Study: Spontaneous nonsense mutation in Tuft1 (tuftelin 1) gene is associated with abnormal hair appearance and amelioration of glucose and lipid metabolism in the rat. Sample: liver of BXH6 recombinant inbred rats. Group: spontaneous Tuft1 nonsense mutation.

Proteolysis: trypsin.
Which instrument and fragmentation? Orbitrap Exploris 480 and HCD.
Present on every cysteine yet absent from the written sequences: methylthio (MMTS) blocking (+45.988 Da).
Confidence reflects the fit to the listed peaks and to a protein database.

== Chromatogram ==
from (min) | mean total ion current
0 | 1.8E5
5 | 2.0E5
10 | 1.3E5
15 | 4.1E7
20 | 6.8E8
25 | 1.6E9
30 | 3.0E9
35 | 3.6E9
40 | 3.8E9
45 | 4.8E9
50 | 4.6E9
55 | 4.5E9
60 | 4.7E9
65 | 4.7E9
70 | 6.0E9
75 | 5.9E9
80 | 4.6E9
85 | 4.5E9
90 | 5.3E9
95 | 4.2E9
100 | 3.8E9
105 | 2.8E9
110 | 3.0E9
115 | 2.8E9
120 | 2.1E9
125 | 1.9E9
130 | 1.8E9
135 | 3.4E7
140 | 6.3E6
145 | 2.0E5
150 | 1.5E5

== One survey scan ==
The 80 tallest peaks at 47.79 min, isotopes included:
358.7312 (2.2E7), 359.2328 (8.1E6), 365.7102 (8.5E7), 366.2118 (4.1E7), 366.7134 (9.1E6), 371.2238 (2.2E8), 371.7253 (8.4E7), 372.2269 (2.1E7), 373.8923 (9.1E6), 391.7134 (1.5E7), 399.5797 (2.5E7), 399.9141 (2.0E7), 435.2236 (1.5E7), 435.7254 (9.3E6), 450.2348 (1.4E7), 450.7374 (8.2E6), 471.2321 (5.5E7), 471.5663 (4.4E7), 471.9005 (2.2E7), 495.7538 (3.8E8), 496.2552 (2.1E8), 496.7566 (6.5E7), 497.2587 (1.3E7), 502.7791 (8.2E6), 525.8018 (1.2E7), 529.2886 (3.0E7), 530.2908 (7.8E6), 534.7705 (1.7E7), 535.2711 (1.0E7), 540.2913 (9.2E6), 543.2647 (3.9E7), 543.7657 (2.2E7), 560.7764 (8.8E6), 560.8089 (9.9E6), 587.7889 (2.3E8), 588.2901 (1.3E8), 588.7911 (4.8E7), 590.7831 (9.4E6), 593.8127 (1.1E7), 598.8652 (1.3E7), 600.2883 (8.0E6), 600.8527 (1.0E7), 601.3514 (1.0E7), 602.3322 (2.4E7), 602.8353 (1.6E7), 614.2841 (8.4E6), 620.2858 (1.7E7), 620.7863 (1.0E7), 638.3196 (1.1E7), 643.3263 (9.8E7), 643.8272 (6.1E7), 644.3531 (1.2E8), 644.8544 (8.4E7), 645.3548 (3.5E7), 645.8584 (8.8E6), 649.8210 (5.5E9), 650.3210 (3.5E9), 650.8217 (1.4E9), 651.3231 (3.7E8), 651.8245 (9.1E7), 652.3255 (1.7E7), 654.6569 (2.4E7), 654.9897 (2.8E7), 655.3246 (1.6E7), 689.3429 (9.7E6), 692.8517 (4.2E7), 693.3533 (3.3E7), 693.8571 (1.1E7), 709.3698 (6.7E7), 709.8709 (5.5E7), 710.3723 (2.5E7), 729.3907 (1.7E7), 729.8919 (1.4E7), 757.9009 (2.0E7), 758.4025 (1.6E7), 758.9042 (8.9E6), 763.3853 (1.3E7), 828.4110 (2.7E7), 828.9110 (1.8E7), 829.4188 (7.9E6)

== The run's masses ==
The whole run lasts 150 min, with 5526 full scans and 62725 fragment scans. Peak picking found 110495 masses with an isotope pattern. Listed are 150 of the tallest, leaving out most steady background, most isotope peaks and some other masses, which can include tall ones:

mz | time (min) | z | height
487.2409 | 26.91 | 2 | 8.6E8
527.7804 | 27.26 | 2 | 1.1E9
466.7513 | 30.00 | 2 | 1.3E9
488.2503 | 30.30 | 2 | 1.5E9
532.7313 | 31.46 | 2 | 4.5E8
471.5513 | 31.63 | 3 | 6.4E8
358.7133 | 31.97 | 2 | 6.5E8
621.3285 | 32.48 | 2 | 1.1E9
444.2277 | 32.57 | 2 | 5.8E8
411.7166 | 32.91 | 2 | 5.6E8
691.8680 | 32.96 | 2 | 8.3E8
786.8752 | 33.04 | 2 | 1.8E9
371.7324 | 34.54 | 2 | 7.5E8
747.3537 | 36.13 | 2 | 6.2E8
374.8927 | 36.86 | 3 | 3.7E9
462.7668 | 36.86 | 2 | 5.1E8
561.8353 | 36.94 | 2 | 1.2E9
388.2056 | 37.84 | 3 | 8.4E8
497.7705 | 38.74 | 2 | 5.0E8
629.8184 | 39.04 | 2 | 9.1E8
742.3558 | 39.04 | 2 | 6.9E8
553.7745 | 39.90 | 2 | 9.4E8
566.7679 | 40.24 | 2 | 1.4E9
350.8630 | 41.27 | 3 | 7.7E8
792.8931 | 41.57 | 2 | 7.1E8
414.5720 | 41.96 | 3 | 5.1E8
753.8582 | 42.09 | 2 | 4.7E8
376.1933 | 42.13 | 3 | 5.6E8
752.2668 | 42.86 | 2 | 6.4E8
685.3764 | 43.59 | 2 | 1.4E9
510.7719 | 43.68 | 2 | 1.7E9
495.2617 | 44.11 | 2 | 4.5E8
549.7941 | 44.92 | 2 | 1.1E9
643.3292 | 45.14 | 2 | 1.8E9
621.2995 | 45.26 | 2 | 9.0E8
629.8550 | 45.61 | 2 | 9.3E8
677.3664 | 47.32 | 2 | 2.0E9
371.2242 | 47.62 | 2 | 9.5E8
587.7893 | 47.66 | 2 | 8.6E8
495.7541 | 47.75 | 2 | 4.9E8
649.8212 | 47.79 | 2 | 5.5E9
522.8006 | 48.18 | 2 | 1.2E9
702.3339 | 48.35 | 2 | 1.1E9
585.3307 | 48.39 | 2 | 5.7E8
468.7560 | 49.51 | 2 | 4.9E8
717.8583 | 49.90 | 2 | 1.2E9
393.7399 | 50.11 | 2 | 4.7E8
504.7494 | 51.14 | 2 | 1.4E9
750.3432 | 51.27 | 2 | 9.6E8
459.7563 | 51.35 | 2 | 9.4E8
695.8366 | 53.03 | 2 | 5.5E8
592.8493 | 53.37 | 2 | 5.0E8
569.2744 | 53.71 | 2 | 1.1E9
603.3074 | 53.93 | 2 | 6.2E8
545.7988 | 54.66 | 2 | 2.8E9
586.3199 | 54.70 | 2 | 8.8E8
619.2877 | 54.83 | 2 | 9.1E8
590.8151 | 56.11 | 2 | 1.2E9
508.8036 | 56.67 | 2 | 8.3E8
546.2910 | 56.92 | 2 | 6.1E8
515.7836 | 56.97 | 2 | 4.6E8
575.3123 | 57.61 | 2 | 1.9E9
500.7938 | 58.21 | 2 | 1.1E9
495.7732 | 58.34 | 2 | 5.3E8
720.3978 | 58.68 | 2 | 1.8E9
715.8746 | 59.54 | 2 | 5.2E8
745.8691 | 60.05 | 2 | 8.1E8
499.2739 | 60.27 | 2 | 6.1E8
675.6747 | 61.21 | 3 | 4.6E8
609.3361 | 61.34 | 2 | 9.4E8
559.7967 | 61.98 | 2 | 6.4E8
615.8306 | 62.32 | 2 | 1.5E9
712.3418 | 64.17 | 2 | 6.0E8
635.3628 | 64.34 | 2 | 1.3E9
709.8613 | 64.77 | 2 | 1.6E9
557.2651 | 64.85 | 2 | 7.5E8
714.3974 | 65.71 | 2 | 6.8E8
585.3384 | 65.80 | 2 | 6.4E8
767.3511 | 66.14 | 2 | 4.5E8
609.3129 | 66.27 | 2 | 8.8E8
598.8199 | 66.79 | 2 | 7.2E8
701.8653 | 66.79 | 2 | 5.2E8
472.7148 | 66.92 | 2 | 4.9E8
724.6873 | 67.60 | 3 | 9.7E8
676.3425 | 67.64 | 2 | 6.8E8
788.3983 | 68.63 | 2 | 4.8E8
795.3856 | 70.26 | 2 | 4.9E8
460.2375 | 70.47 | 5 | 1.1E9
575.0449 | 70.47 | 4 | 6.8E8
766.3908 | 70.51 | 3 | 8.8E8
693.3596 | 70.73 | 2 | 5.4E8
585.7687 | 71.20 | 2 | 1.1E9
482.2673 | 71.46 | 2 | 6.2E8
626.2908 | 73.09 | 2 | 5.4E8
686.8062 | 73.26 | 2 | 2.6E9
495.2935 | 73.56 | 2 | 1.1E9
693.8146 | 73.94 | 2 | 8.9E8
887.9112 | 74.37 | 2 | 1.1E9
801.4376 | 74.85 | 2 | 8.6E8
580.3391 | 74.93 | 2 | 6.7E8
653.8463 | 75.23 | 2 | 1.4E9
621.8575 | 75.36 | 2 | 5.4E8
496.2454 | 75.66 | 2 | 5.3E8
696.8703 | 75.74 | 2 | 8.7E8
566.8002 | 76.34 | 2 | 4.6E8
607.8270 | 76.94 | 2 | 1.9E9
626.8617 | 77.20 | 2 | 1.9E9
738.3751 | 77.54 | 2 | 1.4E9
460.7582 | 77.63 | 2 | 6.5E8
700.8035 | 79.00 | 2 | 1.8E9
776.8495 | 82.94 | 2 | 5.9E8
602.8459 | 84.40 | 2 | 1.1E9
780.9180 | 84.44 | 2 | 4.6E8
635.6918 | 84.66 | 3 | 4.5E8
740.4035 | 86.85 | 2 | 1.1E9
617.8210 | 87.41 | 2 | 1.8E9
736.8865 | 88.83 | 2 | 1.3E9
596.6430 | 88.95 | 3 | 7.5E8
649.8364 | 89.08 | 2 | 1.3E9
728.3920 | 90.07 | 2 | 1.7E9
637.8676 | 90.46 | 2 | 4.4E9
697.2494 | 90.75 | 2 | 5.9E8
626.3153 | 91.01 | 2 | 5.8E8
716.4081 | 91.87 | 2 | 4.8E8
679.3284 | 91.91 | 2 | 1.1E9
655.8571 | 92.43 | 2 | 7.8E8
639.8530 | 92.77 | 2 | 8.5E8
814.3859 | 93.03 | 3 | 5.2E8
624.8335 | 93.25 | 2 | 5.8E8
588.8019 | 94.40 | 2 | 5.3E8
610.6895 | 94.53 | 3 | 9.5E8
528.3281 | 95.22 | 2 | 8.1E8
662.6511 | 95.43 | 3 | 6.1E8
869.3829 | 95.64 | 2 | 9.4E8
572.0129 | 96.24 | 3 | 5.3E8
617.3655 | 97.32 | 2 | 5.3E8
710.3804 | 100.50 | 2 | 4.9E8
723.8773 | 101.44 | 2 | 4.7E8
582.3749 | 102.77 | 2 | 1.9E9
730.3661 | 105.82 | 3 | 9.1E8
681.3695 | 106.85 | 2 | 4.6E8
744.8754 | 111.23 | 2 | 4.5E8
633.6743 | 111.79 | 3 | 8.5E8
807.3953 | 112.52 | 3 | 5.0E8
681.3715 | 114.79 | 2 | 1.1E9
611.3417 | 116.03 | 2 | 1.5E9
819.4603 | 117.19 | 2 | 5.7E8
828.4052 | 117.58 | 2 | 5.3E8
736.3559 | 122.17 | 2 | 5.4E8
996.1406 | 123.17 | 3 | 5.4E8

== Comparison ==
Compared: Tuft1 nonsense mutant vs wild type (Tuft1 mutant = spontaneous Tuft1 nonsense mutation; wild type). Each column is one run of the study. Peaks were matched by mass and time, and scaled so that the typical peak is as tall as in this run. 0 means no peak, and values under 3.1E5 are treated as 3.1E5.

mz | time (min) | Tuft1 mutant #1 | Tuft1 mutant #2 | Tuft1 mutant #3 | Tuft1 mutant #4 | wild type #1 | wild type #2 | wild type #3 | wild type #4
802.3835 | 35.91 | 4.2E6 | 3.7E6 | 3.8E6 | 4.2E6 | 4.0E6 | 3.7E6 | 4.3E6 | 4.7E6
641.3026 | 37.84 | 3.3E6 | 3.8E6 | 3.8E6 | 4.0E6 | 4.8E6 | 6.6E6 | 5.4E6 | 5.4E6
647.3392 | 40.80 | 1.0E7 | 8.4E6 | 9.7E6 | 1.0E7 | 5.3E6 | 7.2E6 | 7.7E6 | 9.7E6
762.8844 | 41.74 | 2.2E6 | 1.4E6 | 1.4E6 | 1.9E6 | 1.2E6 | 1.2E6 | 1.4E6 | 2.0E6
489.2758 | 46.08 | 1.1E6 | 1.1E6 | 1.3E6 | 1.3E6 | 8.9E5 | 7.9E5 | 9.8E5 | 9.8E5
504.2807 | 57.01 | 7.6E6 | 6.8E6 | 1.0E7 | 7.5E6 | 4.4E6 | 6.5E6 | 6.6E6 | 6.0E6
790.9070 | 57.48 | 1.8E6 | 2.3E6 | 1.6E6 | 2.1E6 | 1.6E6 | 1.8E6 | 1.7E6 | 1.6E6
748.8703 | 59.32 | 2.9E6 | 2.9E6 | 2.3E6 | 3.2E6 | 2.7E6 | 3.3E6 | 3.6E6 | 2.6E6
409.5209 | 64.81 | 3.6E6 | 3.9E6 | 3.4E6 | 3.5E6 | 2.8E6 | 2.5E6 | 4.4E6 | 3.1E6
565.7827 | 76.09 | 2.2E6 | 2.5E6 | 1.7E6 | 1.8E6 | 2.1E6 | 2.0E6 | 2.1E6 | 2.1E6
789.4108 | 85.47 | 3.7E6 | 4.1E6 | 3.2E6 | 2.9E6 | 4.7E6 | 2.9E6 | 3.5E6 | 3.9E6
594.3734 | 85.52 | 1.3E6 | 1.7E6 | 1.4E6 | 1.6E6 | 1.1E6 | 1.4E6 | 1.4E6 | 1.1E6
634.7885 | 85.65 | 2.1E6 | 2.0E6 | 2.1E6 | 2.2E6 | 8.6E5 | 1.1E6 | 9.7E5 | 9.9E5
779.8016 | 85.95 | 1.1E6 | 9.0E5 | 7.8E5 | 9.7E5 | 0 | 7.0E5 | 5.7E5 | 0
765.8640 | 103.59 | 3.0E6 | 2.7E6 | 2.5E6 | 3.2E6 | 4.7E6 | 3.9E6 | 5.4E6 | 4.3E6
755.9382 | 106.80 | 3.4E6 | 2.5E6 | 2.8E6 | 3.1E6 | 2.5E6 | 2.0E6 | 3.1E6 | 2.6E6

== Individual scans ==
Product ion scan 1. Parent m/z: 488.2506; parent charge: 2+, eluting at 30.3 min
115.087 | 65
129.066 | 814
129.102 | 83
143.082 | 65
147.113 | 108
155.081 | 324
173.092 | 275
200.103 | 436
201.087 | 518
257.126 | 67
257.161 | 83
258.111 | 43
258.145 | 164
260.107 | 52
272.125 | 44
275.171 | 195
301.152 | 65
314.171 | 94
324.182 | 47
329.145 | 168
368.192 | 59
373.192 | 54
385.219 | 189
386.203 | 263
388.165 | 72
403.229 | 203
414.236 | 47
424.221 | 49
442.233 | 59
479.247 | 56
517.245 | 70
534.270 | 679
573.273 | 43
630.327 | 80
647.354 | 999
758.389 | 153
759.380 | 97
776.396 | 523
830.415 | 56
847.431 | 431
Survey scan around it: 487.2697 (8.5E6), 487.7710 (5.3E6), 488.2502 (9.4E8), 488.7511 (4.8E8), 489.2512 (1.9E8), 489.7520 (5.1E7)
Candidate peptides:
#1 GAAELMQQK - firm
Identified fragments:
y1 147.113
y2 275.171
y3 403.229
y4 534.270
y5 647.354
y5²⁺ 324.182
y6 776.396
y7 847.431
y7²⁺ 424.221
b2 129.066
b3 200.103
b4 329.145
b5 442.233
b6 573.273
y1-H2O 129.102
y2-H2O 257.161
y2-NH3 258.145
y3-H2O 385.219
y3-NH3 386.203
y4-NH3 517.245
y5-NH3 630.327
y6-H2O 758.389
a4 301.152
a5 414.236
precursor-H2O²⁺ 479.247
int AA-CO 115.087
int AA 143.082
int AE-CO 173.092
int AE 201.087
int QQ 257.126
int MQ 260.107
int AAE 272.125
int AEL 314.171
int LMQ 373.192
int MQQ 388.165

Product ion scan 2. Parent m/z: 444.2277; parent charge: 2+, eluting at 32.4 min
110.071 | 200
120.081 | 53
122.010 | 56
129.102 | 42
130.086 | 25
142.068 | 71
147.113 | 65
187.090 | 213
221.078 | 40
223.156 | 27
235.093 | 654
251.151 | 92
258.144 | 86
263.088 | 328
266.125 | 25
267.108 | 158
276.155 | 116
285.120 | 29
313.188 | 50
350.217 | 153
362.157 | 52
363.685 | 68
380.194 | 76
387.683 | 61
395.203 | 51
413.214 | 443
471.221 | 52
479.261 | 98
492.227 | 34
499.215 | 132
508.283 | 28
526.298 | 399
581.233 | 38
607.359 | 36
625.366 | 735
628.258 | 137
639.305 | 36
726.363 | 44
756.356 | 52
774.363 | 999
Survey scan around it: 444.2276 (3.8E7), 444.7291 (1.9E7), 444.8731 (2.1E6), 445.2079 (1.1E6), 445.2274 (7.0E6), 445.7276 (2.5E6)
Candidate peptides:
#1 LCVLHEK - firm
Identified fragments:
y1 147.113
y2 276.155
y3 413.214
y4 526.298
y5 625.366
y5²⁺ 313.188
y6 774.363
y6²⁺ 387.683
b2 263.088
b3 362.157
y1-H2O 129.102
y1-NH3 130.086
y2-H2O 258.144
y3-H2O 395.203
y4-H2O 508.283
y5-H2O 607.359
y6-H2O 756.356
a2 235.093
int LH-CO 223.156
int LH 251.151
int HE 267.108
int VLH 350.217
int LHE 380.194
int VLHE 479.261
int CVLH 499.215
Imm-H 110.071

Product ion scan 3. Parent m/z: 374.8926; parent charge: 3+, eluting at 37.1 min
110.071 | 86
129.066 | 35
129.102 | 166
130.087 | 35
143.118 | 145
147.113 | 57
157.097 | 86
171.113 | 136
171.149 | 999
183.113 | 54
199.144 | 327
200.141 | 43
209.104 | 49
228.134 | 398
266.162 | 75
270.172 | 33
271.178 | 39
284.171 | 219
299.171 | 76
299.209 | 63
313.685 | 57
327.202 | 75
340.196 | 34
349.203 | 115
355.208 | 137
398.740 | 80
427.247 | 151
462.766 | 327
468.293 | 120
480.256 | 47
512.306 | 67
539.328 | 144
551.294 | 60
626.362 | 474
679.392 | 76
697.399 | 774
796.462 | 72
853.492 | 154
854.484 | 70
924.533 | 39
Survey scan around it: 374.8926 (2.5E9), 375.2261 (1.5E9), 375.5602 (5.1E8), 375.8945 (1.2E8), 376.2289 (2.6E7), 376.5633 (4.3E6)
Candidate peptides:
#1 VVAGVASALAHK - firm
Identified fragments:
y1 147.113
y2 284.171
y3 355.208
y4 468.293
y5 539.328
y5²⁺ 270.172
y6 626.362
y6²⁺ 313.685
y7 697.399
y7²⁺ 349.203
y8 796.462
y8²⁺ 398.740
y9 853.492
y9²⁺ 427.247
y10 924.533
y10²⁺ 462.766
y11²⁺ 512.306
b2 199.144
b4 327.202
y1-H2O 129.102
y1-NH3 130.087
y2-H2O 266.162
y7-H2O 679.392
y7-H2O²⁺ 340.196
a2 171.149
a4 299.209
int AG 129.066
int VA-CO 143.118
int GV 157.097
int VA 171.113
int AH 209.104
int VAG 228.134
int AGVA 299.171
Imm-H 110.071

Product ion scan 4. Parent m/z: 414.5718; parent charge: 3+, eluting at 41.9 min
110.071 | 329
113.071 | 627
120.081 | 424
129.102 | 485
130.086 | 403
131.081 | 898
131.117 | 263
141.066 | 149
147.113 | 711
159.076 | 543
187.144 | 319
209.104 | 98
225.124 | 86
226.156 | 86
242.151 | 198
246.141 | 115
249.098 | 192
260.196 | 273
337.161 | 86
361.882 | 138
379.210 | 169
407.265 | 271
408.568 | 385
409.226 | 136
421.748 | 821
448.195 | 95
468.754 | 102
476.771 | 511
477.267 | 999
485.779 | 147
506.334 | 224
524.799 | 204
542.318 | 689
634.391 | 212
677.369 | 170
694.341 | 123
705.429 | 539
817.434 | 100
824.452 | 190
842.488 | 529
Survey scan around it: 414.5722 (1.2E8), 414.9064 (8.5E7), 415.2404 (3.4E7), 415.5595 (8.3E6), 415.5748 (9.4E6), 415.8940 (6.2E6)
Candidate peptides:
#1 GTLQHAQVFLK - firm
Identified fragments:
y1 147.113
y2 260.196
y3 407.265
y4 506.334
y5 634.391
y6 705.429
y7 842.488
y7²⁺ 421.748
y8²⁺ 485.779
y9²⁺ 542.318
y9³⁺ 361.882
b2 159.076
y1-H2O 129.102
y1-NH3 130.086
y8-NH3²⁺ 477.267
b2-H2O 141.066
b8-H2O 817.434
a2 131.081
precursor-H2O³⁺ 408.568
int HA 209.104
int LQ 242.151
int QHA 337.161
int LQH 379.210
Imm-H 110.071
Imm-F 120.081

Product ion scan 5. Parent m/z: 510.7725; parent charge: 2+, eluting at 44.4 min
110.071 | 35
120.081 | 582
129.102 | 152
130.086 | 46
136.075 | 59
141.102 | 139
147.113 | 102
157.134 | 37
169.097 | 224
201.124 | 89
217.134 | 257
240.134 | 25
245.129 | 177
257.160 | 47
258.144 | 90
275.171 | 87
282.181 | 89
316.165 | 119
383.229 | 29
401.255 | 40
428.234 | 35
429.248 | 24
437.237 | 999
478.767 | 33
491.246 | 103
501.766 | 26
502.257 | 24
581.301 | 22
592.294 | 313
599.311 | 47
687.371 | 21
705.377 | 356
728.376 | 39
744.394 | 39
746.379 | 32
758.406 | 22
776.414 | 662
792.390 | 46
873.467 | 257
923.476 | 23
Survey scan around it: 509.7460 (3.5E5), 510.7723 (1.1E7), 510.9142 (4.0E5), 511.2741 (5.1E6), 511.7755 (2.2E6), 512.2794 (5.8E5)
Candidate peptides:
#1 FPALTSEQK - firm
Identified fragments:
y1 147.113
y2 275.171
y4 491.246
y5 592.294
y6 705.377
y7 776.414
y8 873.467
y8²⁺ 437.237
b2 245.129
b3 316.165
b4 429.248
y1-H2O 129.102
y1-NH3 130.086
y2-H2O 257.160
y2-NH3 258.144
y6-H2O 687.371
y7-H2O 758.406
y8-H2O²⁺ 428.234
a2 217.134
a4 401.255
precursor-H2O²⁺ 501.766
precursor-NH3²⁺ 502.257
int PA-CO 141.102
int PA 169.097
int PAL 282.181
int PALT 383.229
Imm-F 120.081

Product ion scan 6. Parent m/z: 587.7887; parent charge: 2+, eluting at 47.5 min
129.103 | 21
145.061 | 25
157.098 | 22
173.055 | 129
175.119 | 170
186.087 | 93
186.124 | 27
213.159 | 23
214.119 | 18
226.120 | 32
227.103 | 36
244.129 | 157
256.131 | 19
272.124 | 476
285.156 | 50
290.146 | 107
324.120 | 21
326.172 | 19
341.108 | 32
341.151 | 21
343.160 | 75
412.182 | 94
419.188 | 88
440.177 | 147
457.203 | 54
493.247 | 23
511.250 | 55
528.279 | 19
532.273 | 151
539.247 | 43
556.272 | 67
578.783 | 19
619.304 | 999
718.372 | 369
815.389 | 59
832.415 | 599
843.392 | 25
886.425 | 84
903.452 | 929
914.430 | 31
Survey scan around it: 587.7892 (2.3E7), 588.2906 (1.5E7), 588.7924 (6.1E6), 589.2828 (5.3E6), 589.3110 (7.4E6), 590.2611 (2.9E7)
Candidate peptides:
#1 DGVANVSIEDR - firm
Identified fragments:
y1 175.119
y2 290.146
y3 419.188
y4 532.273
y5 619.304
y6 718.372
y7 832.415
y8 903.452
b2 173.055
b3 272.124
b4 343.160
b5 457.203
b6 556.272
y7-NH3 815.389
y8-NH3 886.425
y9-NH3²⁺ 493.247
b5-NH3 440.177
b6-NH3 539.247
a2 145.061
a3 244.129
a6 528.279
precursor-H2O²⁺ 578.783
int GV-CO 129.103
int GV 157.098
int AN 186.087
int NV-CO 186.124
int NV 214.119
int VAN 285.156

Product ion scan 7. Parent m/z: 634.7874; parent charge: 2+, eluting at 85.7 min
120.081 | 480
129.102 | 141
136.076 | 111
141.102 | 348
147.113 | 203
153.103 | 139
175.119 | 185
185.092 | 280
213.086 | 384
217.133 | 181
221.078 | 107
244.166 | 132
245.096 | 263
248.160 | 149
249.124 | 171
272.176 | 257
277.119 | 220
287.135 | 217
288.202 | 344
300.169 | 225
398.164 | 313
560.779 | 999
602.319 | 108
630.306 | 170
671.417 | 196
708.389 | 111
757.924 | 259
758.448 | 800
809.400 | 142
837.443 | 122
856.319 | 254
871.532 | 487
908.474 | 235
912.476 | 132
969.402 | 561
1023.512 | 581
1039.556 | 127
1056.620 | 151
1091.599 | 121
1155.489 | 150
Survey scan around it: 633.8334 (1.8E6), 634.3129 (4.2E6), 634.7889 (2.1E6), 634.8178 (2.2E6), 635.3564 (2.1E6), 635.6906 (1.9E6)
Candidate peptides:
#1 IWLDDVSCSGK - good
Identified fragments:
y1 147.113
y8 856.319
y9 969.402
y10 1155.489
b2 300.169
y1-H2O 129.102
a2 272.176

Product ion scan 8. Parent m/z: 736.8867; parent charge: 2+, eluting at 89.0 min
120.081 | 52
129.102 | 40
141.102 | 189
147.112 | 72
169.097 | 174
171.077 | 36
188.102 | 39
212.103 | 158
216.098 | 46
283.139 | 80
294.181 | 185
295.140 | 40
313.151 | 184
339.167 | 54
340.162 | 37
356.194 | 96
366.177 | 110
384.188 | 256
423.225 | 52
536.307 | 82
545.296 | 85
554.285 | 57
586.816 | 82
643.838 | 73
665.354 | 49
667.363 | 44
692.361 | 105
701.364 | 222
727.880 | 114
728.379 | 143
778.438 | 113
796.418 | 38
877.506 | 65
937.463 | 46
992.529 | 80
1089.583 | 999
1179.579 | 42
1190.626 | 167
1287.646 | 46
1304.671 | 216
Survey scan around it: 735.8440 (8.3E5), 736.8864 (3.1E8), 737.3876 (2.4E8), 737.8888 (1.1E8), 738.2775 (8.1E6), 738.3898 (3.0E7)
Candidate peptides:
#1 APNTPDVLEIEFK - firm
Identified fragments:
y1 147.112
y2 294.181
y3 423.225
y4 536.307
y5 665.354
y6 778.438
y7 877.506
y8 992.529
y9 1089.583
y9²⁺ 545.296
y10 1190.626
y11 1304.671
y12²⁺ 701.364
b2 169.097
b3 283.139
b4 384.188
b9 937.463
b11 1179.579
y1-H2O 129.102
y10-H2O²⁺ 586.816
y11-NH3 1287.646
y11-H2O²⁺ 643.838
y12-H2O²⁺ 692.361
b4-H2O 366.177
a2 141.102
a4 356.194
precursor-H2O²⁺ 727.880
precursor-NH3²⁺ 728.379
int NT-CO 188.102
int PN 212.103
int NT 216.098
int PNT-H2O 295.140
int PNT 313.151
int PDVLE 554.285
int PDVLEI 667.363
Imm-F 120.081

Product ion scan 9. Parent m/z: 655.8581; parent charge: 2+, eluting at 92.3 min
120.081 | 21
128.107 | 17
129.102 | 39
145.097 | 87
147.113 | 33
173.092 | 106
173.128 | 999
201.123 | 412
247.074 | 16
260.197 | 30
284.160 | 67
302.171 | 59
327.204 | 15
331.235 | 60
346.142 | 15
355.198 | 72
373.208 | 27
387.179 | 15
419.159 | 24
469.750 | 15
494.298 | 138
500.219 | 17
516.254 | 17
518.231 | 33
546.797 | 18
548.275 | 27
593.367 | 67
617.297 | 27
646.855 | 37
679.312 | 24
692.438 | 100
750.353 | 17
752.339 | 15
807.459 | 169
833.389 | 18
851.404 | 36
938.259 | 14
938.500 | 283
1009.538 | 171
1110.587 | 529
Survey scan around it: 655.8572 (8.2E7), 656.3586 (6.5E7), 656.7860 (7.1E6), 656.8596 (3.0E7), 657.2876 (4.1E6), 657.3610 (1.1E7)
Candidate peptides:
#1 TVTAMDVVYALK - firm
Identified fragments:
y1 147.113
y2 260.197
y3 331.235
y4 494.298
y5 593.367
y6 692.438
y7 807.459
y8 938.500
y8²⁺ 469.750
y9 1009.538
y10 1110.587
b2 201.123
b3 302.171
b4 373.208
y1-H2O 129.102
y10-H2O²⁺ 546.797
b3-H2O 284.160
b4-H2O 355.198
a2 173.128
precursor-H2O²⁺ 646.855
int TA-CO 145.097
int TA 173.092
int MD 247.074
int MDV 346.142
int TAMD 419.159

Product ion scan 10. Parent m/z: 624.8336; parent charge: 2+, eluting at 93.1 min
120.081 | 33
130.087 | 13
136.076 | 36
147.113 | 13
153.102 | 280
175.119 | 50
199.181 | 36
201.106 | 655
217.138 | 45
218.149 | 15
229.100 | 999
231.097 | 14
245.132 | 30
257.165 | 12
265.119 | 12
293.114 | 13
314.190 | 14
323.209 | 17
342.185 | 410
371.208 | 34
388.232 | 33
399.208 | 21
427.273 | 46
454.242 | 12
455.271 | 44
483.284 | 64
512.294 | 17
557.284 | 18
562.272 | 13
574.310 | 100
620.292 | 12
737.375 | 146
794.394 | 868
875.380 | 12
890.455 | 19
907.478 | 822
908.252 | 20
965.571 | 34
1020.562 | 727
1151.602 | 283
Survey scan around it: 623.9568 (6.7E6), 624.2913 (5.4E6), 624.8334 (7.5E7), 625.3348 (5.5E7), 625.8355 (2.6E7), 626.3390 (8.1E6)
Candidate peptides:
#1 PMILGYWNVR - firm
Identified fragments:
y1 175.119
y3 388.232
y4 574.310
y5 737.375
y6 794.394
y7 907.478
y7²⁺ 454.242
y8 1020.562
y9 1151.602
b2 229.100
b3 342.185
b4 455.271
b5 512.294
y3-NH3 371.208
y4-NH3 557.284
y7-NH3 890.455
a2 201.106
a3 314.190
a4 427.273
int MI-CO 217.138
int MI 245.132
Imm-Y 136.076

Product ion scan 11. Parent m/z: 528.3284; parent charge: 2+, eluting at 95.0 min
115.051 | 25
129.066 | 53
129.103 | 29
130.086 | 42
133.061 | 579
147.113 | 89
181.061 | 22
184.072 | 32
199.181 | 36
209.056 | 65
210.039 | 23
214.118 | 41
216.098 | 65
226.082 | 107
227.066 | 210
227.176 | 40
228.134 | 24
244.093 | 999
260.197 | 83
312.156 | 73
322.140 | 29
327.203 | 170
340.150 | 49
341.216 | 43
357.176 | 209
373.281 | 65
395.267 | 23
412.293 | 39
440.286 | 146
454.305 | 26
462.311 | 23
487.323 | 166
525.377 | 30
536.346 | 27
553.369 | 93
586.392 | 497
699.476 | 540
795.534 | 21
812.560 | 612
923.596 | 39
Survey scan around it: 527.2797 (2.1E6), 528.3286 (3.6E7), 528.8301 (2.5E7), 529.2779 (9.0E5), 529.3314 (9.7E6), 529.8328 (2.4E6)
Candidate peptides:
#1 DQLIVNLLK - firm
Identified fragments:
y1 147.113
y2 260.197
y3 373.281
y4 487.323
y5 586.392
y6 699.476
y7 812.560
b2 244.093
b3 357.176
y1-H2O 129.103
y1-NH3 130.086
y7-NH3 795.534
y8-NH3 923.596
b2-H2O 226.082
b2-NH3 227.066
b3-NH3 340.150
a2 216.098
int LI-CO 199.181
int VN 214.118
int LI 227.176
int NL 228.134
int IVN 327.203
int NLL 341.216
int LIVN 440.286
int QLIV 454.305

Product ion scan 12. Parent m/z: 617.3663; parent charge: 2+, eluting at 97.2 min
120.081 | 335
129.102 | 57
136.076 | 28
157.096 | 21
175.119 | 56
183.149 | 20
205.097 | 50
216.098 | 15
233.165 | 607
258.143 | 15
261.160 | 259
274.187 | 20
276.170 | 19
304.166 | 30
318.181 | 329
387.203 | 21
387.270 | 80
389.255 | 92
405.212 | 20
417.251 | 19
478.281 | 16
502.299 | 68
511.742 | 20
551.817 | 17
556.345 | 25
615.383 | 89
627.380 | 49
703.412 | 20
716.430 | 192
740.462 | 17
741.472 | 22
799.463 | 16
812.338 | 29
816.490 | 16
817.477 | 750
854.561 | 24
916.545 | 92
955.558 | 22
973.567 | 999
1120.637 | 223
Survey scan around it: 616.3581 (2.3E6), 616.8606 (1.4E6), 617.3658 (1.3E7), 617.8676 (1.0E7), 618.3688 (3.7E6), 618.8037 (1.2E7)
Candidate peptides:
#1 IFGVTTLDIVR - firm
Identified fragments:
y1 175.119
y2 274.187
y3 387.270
y4 502.299
y5 615.383
y6 716.430
y7 817.477
y8 916.545
y9 973.567
y10 1120.637
b2 261.160
b3 318.181
b4 417.251
y7-H2O 799.463
y9-H2O 955.558
y9-H2O²⁺ 478.281
y10-H2O²⁺ 551.817
a2 233.165
a4 389.255
int GV-CO 129.102
int GV 157.096
int FG 205.097
int GVT 258.143
int FGV 304.166
int FGVT 405.212
Imm-F 120.081

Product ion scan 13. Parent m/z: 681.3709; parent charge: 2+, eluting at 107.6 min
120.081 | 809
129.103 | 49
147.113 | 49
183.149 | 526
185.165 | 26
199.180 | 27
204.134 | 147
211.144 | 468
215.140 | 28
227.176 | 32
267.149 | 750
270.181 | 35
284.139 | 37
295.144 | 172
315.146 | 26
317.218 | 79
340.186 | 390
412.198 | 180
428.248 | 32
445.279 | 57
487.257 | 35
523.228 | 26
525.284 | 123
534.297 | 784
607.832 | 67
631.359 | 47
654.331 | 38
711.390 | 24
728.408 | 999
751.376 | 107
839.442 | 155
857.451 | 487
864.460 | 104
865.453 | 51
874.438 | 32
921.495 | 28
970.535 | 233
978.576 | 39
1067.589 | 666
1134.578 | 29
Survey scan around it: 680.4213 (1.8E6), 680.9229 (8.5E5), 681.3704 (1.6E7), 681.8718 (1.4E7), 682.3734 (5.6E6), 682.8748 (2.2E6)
Candidate peptides:
#1 FFPLEPWQIGK - firm
Identified fragments:
y1 147.113
y2 204.134
y3 317.218
y4 445.279
y5 631.359
y6 728.408
y7 857.451
y8 970.535
y9 1067.589
y9²⁺ 534.297
y10²⁺ 607.832
b2 295.144
y1-H2O 129.103
y4-NH3 428.248
y7-H2O 839.442
a2 267.149
int PL-CO 183.149
int PL 211.144
int PW 284.139
int WQ 315.146
int PLE 340.186
int PWQ 412.198
int FPLE 487.257
int PWQI 525.284
int PLEPWQ 751.376
Imm-F 120.081

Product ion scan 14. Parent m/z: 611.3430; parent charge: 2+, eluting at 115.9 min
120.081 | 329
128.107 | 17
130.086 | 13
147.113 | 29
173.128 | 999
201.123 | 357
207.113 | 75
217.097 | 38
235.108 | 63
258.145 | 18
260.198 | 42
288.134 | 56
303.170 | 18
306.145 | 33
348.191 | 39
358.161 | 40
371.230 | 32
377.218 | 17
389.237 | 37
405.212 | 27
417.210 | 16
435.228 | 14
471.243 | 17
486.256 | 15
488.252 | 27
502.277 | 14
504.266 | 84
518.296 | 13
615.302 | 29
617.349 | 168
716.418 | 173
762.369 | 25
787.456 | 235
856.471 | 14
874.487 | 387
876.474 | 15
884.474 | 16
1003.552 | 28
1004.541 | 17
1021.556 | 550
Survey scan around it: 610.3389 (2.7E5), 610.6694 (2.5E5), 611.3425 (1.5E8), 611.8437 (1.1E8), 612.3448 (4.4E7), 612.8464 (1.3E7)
Candidate peptides:
#1 SIFSAVLDELK - firm
Identified fragments:
y1 147.113
y2 260.198
y3 389.237
y4 504.266
y5 617.349
y6 716.418
y7 787.456
y8 874.487
y9 1021.556
b2 201.123
b3 348.191
b4 435.228
y1-NH3 130.086
y3-H2O 371.230
y4-H2O 486.256
y8-H2O 856.471
y9-H2O 1003.552
y9-H2O²⁺ 502.277
b4-H2O 417.210
b5-H2O 488.252
a2 173.128
int FS-CO 207.113
int FS-H2O 217.097
int FS 235.108
int SAV 258.145
int FSA-H2O 288.134
int FSA 306.145
int LDE 358.161
int FSAV 405.212
int LDEL 471.243
Imm-F 120.081

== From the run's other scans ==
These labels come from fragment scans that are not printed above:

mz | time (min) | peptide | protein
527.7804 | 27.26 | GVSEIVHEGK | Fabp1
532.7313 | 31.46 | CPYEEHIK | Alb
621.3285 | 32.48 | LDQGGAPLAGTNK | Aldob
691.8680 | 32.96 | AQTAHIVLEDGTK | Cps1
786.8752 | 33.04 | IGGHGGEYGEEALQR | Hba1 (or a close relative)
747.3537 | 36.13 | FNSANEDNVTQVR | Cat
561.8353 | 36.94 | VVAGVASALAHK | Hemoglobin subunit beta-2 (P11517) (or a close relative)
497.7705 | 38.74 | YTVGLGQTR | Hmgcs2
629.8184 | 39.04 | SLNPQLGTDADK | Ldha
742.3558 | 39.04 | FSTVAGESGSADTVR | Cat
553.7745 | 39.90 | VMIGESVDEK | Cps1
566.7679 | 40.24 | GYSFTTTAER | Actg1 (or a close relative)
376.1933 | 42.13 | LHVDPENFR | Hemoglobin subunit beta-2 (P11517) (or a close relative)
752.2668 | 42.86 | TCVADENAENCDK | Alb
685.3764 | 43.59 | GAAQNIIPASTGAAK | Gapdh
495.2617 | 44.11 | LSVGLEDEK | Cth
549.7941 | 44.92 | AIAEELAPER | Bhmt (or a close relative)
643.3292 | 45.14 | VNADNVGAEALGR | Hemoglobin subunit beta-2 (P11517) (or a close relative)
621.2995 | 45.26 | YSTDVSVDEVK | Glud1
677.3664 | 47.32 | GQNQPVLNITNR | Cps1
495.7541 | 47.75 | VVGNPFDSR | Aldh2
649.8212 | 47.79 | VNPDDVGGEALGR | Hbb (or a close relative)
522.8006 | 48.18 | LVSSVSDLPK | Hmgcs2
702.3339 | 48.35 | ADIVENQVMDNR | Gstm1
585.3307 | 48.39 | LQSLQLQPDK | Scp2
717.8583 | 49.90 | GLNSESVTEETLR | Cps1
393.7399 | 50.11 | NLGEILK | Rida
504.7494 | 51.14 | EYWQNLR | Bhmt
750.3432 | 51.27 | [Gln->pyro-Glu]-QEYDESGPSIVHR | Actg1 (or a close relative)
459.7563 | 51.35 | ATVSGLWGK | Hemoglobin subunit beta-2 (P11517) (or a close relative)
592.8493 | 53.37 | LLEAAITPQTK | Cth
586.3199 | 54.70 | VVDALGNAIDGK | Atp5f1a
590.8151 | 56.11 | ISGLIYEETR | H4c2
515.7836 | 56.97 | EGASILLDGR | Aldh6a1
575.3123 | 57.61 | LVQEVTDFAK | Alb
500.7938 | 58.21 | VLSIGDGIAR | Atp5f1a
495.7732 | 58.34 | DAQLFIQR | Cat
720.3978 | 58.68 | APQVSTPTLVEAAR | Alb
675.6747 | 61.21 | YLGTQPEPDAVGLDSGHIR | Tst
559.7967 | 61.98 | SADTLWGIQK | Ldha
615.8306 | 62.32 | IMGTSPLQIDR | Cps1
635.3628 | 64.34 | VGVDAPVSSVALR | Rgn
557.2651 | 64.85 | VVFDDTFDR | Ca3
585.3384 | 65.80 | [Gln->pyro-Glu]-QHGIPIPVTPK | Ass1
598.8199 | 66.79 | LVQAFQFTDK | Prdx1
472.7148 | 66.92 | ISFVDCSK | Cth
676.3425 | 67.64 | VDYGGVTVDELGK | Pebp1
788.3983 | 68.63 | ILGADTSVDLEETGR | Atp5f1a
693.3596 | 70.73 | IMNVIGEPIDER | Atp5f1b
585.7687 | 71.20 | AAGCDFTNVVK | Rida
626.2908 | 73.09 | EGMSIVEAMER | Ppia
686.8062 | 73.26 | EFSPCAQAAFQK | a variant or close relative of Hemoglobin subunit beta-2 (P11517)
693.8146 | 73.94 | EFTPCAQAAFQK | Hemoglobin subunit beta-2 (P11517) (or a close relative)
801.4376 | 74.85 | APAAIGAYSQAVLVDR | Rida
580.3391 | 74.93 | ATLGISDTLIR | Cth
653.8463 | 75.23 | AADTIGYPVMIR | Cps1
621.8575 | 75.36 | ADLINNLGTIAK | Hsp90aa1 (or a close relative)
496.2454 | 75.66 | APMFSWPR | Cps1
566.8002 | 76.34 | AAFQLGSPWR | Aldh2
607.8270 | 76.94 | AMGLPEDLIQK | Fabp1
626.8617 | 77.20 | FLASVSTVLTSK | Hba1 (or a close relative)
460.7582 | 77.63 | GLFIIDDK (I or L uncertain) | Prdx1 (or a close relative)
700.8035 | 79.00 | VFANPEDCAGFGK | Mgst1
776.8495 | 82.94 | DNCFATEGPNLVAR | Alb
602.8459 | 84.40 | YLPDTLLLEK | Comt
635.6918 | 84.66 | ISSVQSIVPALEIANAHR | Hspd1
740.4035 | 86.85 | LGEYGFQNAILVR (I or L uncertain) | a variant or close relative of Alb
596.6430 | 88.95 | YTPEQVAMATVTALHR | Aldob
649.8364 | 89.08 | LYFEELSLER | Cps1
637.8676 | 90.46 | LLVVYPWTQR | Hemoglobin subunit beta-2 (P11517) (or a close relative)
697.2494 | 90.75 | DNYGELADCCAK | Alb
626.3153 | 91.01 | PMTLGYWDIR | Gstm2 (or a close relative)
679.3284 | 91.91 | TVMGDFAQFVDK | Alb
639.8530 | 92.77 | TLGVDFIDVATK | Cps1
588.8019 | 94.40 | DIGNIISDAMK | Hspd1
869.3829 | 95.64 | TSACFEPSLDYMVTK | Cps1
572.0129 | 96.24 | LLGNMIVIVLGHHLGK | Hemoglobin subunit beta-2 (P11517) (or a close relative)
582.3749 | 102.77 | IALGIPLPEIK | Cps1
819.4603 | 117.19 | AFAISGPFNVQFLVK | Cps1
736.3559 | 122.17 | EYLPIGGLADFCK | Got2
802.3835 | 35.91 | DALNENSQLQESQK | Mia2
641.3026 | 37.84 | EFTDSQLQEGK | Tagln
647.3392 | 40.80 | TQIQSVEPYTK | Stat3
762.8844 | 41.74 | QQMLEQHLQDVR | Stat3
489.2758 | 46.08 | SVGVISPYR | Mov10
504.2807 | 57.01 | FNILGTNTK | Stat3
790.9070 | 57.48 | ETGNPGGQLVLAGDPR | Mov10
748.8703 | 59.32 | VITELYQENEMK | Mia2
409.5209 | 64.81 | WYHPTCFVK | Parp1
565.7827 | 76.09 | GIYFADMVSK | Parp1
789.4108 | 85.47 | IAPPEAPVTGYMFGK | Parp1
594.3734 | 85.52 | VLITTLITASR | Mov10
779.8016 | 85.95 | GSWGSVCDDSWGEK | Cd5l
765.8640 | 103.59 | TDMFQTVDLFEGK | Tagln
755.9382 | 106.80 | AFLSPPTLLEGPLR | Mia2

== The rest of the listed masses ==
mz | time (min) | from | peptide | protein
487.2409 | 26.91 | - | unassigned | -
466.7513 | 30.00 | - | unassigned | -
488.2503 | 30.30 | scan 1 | GAAELMQQK | Bhmt
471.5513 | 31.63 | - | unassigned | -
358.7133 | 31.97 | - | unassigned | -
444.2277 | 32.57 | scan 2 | LCVLHEK | Alb
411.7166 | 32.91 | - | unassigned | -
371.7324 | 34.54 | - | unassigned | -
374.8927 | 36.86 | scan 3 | VVAGVASALAHK | Hemoglobin subunit beta-2 (P11517) (or a close relative)
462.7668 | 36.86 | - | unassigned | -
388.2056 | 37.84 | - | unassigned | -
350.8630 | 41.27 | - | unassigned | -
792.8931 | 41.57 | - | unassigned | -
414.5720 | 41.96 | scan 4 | GTLQHAQVFLK | Cth
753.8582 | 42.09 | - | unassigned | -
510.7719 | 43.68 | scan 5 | FPALTSEQK | Aldob
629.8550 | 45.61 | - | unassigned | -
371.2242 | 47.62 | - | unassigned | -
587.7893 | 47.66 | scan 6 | DGVANVSIEDR | Sod1
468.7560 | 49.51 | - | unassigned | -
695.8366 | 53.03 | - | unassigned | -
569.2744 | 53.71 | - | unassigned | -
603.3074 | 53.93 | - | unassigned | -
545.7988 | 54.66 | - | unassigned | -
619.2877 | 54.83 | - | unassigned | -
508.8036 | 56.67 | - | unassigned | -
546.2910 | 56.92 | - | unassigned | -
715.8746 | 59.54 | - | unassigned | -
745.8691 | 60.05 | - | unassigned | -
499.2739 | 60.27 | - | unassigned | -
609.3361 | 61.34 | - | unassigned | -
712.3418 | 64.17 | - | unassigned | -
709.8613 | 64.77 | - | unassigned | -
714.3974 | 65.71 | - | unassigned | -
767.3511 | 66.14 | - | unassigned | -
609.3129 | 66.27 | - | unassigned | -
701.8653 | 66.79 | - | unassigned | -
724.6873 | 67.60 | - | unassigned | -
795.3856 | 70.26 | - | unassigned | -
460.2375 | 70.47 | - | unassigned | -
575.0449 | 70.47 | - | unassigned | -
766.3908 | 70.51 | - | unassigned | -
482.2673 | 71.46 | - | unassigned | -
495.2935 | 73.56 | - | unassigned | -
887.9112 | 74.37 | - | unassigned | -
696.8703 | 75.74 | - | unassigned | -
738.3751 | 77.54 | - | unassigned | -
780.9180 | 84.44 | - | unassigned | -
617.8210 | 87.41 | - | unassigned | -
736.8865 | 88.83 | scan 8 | APNTPDVLEIEFK | Ass1
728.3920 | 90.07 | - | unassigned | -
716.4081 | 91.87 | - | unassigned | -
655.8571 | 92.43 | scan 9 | TVTAMDVVYALK | H4c2
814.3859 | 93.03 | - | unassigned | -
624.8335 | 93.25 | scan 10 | PMILGYWNVR | Gstm1
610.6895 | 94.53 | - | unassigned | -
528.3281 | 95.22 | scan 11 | DQLIVNLLK | Ldha
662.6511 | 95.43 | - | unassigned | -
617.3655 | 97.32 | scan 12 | IFGVTTLDIVR | Mdh2
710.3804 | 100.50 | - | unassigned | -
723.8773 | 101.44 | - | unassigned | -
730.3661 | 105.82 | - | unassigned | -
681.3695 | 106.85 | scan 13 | FFPLEPWQIGK | Ddt
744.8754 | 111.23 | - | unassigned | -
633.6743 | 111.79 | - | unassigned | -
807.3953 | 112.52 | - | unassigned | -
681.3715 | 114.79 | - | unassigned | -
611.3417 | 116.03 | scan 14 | SIFSAVLDELK | Cps1
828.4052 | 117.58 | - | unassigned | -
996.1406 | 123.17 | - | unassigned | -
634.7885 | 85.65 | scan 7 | IWLDDVSCSGK | Cd5l

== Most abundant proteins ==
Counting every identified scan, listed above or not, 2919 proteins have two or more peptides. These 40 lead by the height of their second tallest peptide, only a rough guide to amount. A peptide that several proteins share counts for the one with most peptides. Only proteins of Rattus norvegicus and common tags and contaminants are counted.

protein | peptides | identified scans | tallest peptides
Hemoglobin subunit beta-2 (P11517) | 19 | 153 | 4.4E9 3.7E9 2.6E9
Carbamoyl-phosphate synthase [ammonia], mitochondrial (Cps1, P07756) | 47 | 271 | 2.0E9 1.9E9 1.5E9
Albumin (Alb, P02770) | 27 | 121 | 1.9E9 1.8E9 1.1E9
Hemoglobin subunit alpha-1/2 (Hba1, P01946) | 5 | 73 | 1.9E9 1.8E9 1.3E8
Betaine--homocysteine S-methyltransferase 1 (Bhmt, O09171) | 12 | 59 | 1.5E9 1.4E9 1.1E9
Fructose-bisphosphate aldolase B (Aldob, P00884) | 14 | 57 | 1.7E9 1.1E9 7.5E8
Fatty acid-binding protein, liver (Fabp1, P02692) | 8 | 41 | 1.9E9 1.1E9 7.5E7
Actin, cytoplasmic 2 (Actg1, P63259) (or a close relative) | 15 | 68 | 1.4E9 9.6E8 8.0E8
ATP synthase F(1) complex subunit alpha, mitochondrial (Atp5f1a, P15999) | 16 | 71 | 1.1E9 8.8E8 4.8E8
2-iminobutanoate/2-iminopropanoate deaminase (Rida, P52759) | 6 | 17 | 1.1E9 8.6E8 4.7E8
L-lactate dehydrogenase A chain (Ldha, P04642) | 9 | 36 | 9.1E8 8.1E8 6.4E8
Histone H4 (H4c2, P62804) | 6 | 37 | 1.2E9 7.8E8 2.9E8
ATP synthase F(1) complex catalytic subunit beta, mitochondrial (Atp5f1b, P10719) | 11 | 53 | 1.1E9 6.5E8 5.4E8
Peroxiredoxin-1 (Prdx1, Q63716) | 4 | 11 | 7.2E8 6.5E8 4.6E7
Argininosuccinate synthase (Ass1, P09034) | 15 | 45 | 1.3E9 6.4E8 3.2E8
Cystathionine gamma-lyase (Cth, P18757) | 15 | 28 | 6.7E8 6.4E8 5.1E8
Catalase (Cat, P04762) | 16 | 44 | 6.9E8 6.2E8 5.3E8
Glutathione S-transferase Mu 1 (Gstm1, P04905) | 18 | 64 | 1.1E9 5.8E8 3.9E8
Heat shock protein HSP 90-alpha (Hsp90aa1, P82995) | 19 | 38 | 6.3E8 5.4E8 3.4E8
Hydroxymethylglutaryl-CoA synthase, mitochondrial (Hmgcs2, P22791) | 15 | 52 | 1.2E9 5.0E8 4.2E8
Aldehyde dehydrogenase, mitochondrial (Aldh2, P11884) | 11 | 27 | 4.9E8 4.7E8 4.6E8
60 kDa heat shock protein, mitochondrial (Hspd1, P63039) | 19 | 78 | 5.3E8 4.5E8 4.2E8
Peptidyl-prolyl cis-trans isomerase A (Ppia, P10111) | 5 | 49 | 5.4E8 4.2E8 3.7E8
Serotransferrin (Tf, P12346) | 24 | 43 | 4.0E8 3.9E8 3.7E8
Carbonic anhydrase 3 (Ca3, P14141) | 8 | 32 | 7.5E8 3.9E8 3.4E8
Malate dehydrogenase, mitochondrial (Mdh2, P04636) | 12 | 27 | 5.3E8 3.9E8 2.0E8
Aspartate aminotransferase, mitochondrial (Got2, P00507) | 8 | 20 | 5.4E8 3.9E8 2.2E8
Regucalcin (Rgn, Q03336) | 11 | 55 | 1.3E9 3.8E8 3.8E8
Heat shock protein HSP 90-beta (Hsp90ab1, P34058) | 12 | 20 | 4.8E8 3.8E8 1.7E8
Glutathione S-transferase Mu 2 (Gstm2, P08010) | 16 | 51 | 5.8E8 3.7E8 3.2E8
Long-chain-fatty-acid--CoA ligase 1 (Acsl1, P18163) | 15 | 38 | 3.9E8 3.7E8 3.1E8
Aldo-keto reductase family 1 member D1 (Akr1d1, P31210) | 11 | 14 | 3.8E8 3.6E8 2.5E8
Glutamate dehydrogenase 1, mitochondrial (Glud1, P10860) | 18 | 60 | 9.0E8 3.5E8 3.2E8
3-ketoacyl-CoA thiolase, mitochondrial (Acaa2, P13437) | 18 | 44 | 4.4E8 3.5E8 3.5E8
Keratin, type I cytoskeletal 18 (Krt18, Q5BJY9) | 16 | 35 | 3.6E8 3.4E8 2.9E8
Endoplasmic reticulum chaperone BiP (Hspa5, P06761) | 21 | 42 | 4.1E8 3.2E8 2.5E8
Ornithine transcarbamylase, mitochondrial (Otc, P00481) | 14 | 36 | 4.0E8 3.2E8 1.4E8
Alpha-enolase (Eno1, P04764) | 11 | 42 | 4.2E8 3.1E8 2.8E8
Long-chain specific acyl-CoA dehydrogenase, mitochondrial (Acadl, P15650) | 11 | 23 | 4.1E8 3.1E8 2.4E8
Histone H1.4 (H1-4, P15865) | 7 | 9 | 3.9E8 3.1E8 1.9E7

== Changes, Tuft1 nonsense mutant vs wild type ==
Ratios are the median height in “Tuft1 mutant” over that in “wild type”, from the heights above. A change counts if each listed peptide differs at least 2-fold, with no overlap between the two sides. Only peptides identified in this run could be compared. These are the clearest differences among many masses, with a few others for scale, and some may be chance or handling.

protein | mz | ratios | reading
Cd5 molecule-like (Cd5l, A6J603) | 634.7885, 779.8016 | 2.1, over 2.1 | more in Tuft1 mutant
Signal transducer and activator of transcription 3 (Stat3, P52631) | 647.3392, 504.2807, 762.8844 | 1.3, 1.2, 1.3 | not clearly different
RNA helicase (Mov10, A6K3P8) | 790.9070, 594.3734, 489.2758 | 1.2, 1.2, 1.3 | not clearly different
Melanoma inhibitory activity protein 2 (Mia2, A0A8I5ZSK4) | 802.3835, 755.9382, 748.8703 | 0.96, 1.2, 0.97 | not clearly different
Poly [ADP-ribose] polymerase 1 (Parp1, P27008) | 789.4108, 409.5209, 565.7827 | 0.93, 1.2, 0.95 | not clearly different
Transgelin (Tagln, P31232) | 641.3026, 765.8640 | 0.7, 0.63 | not clearly different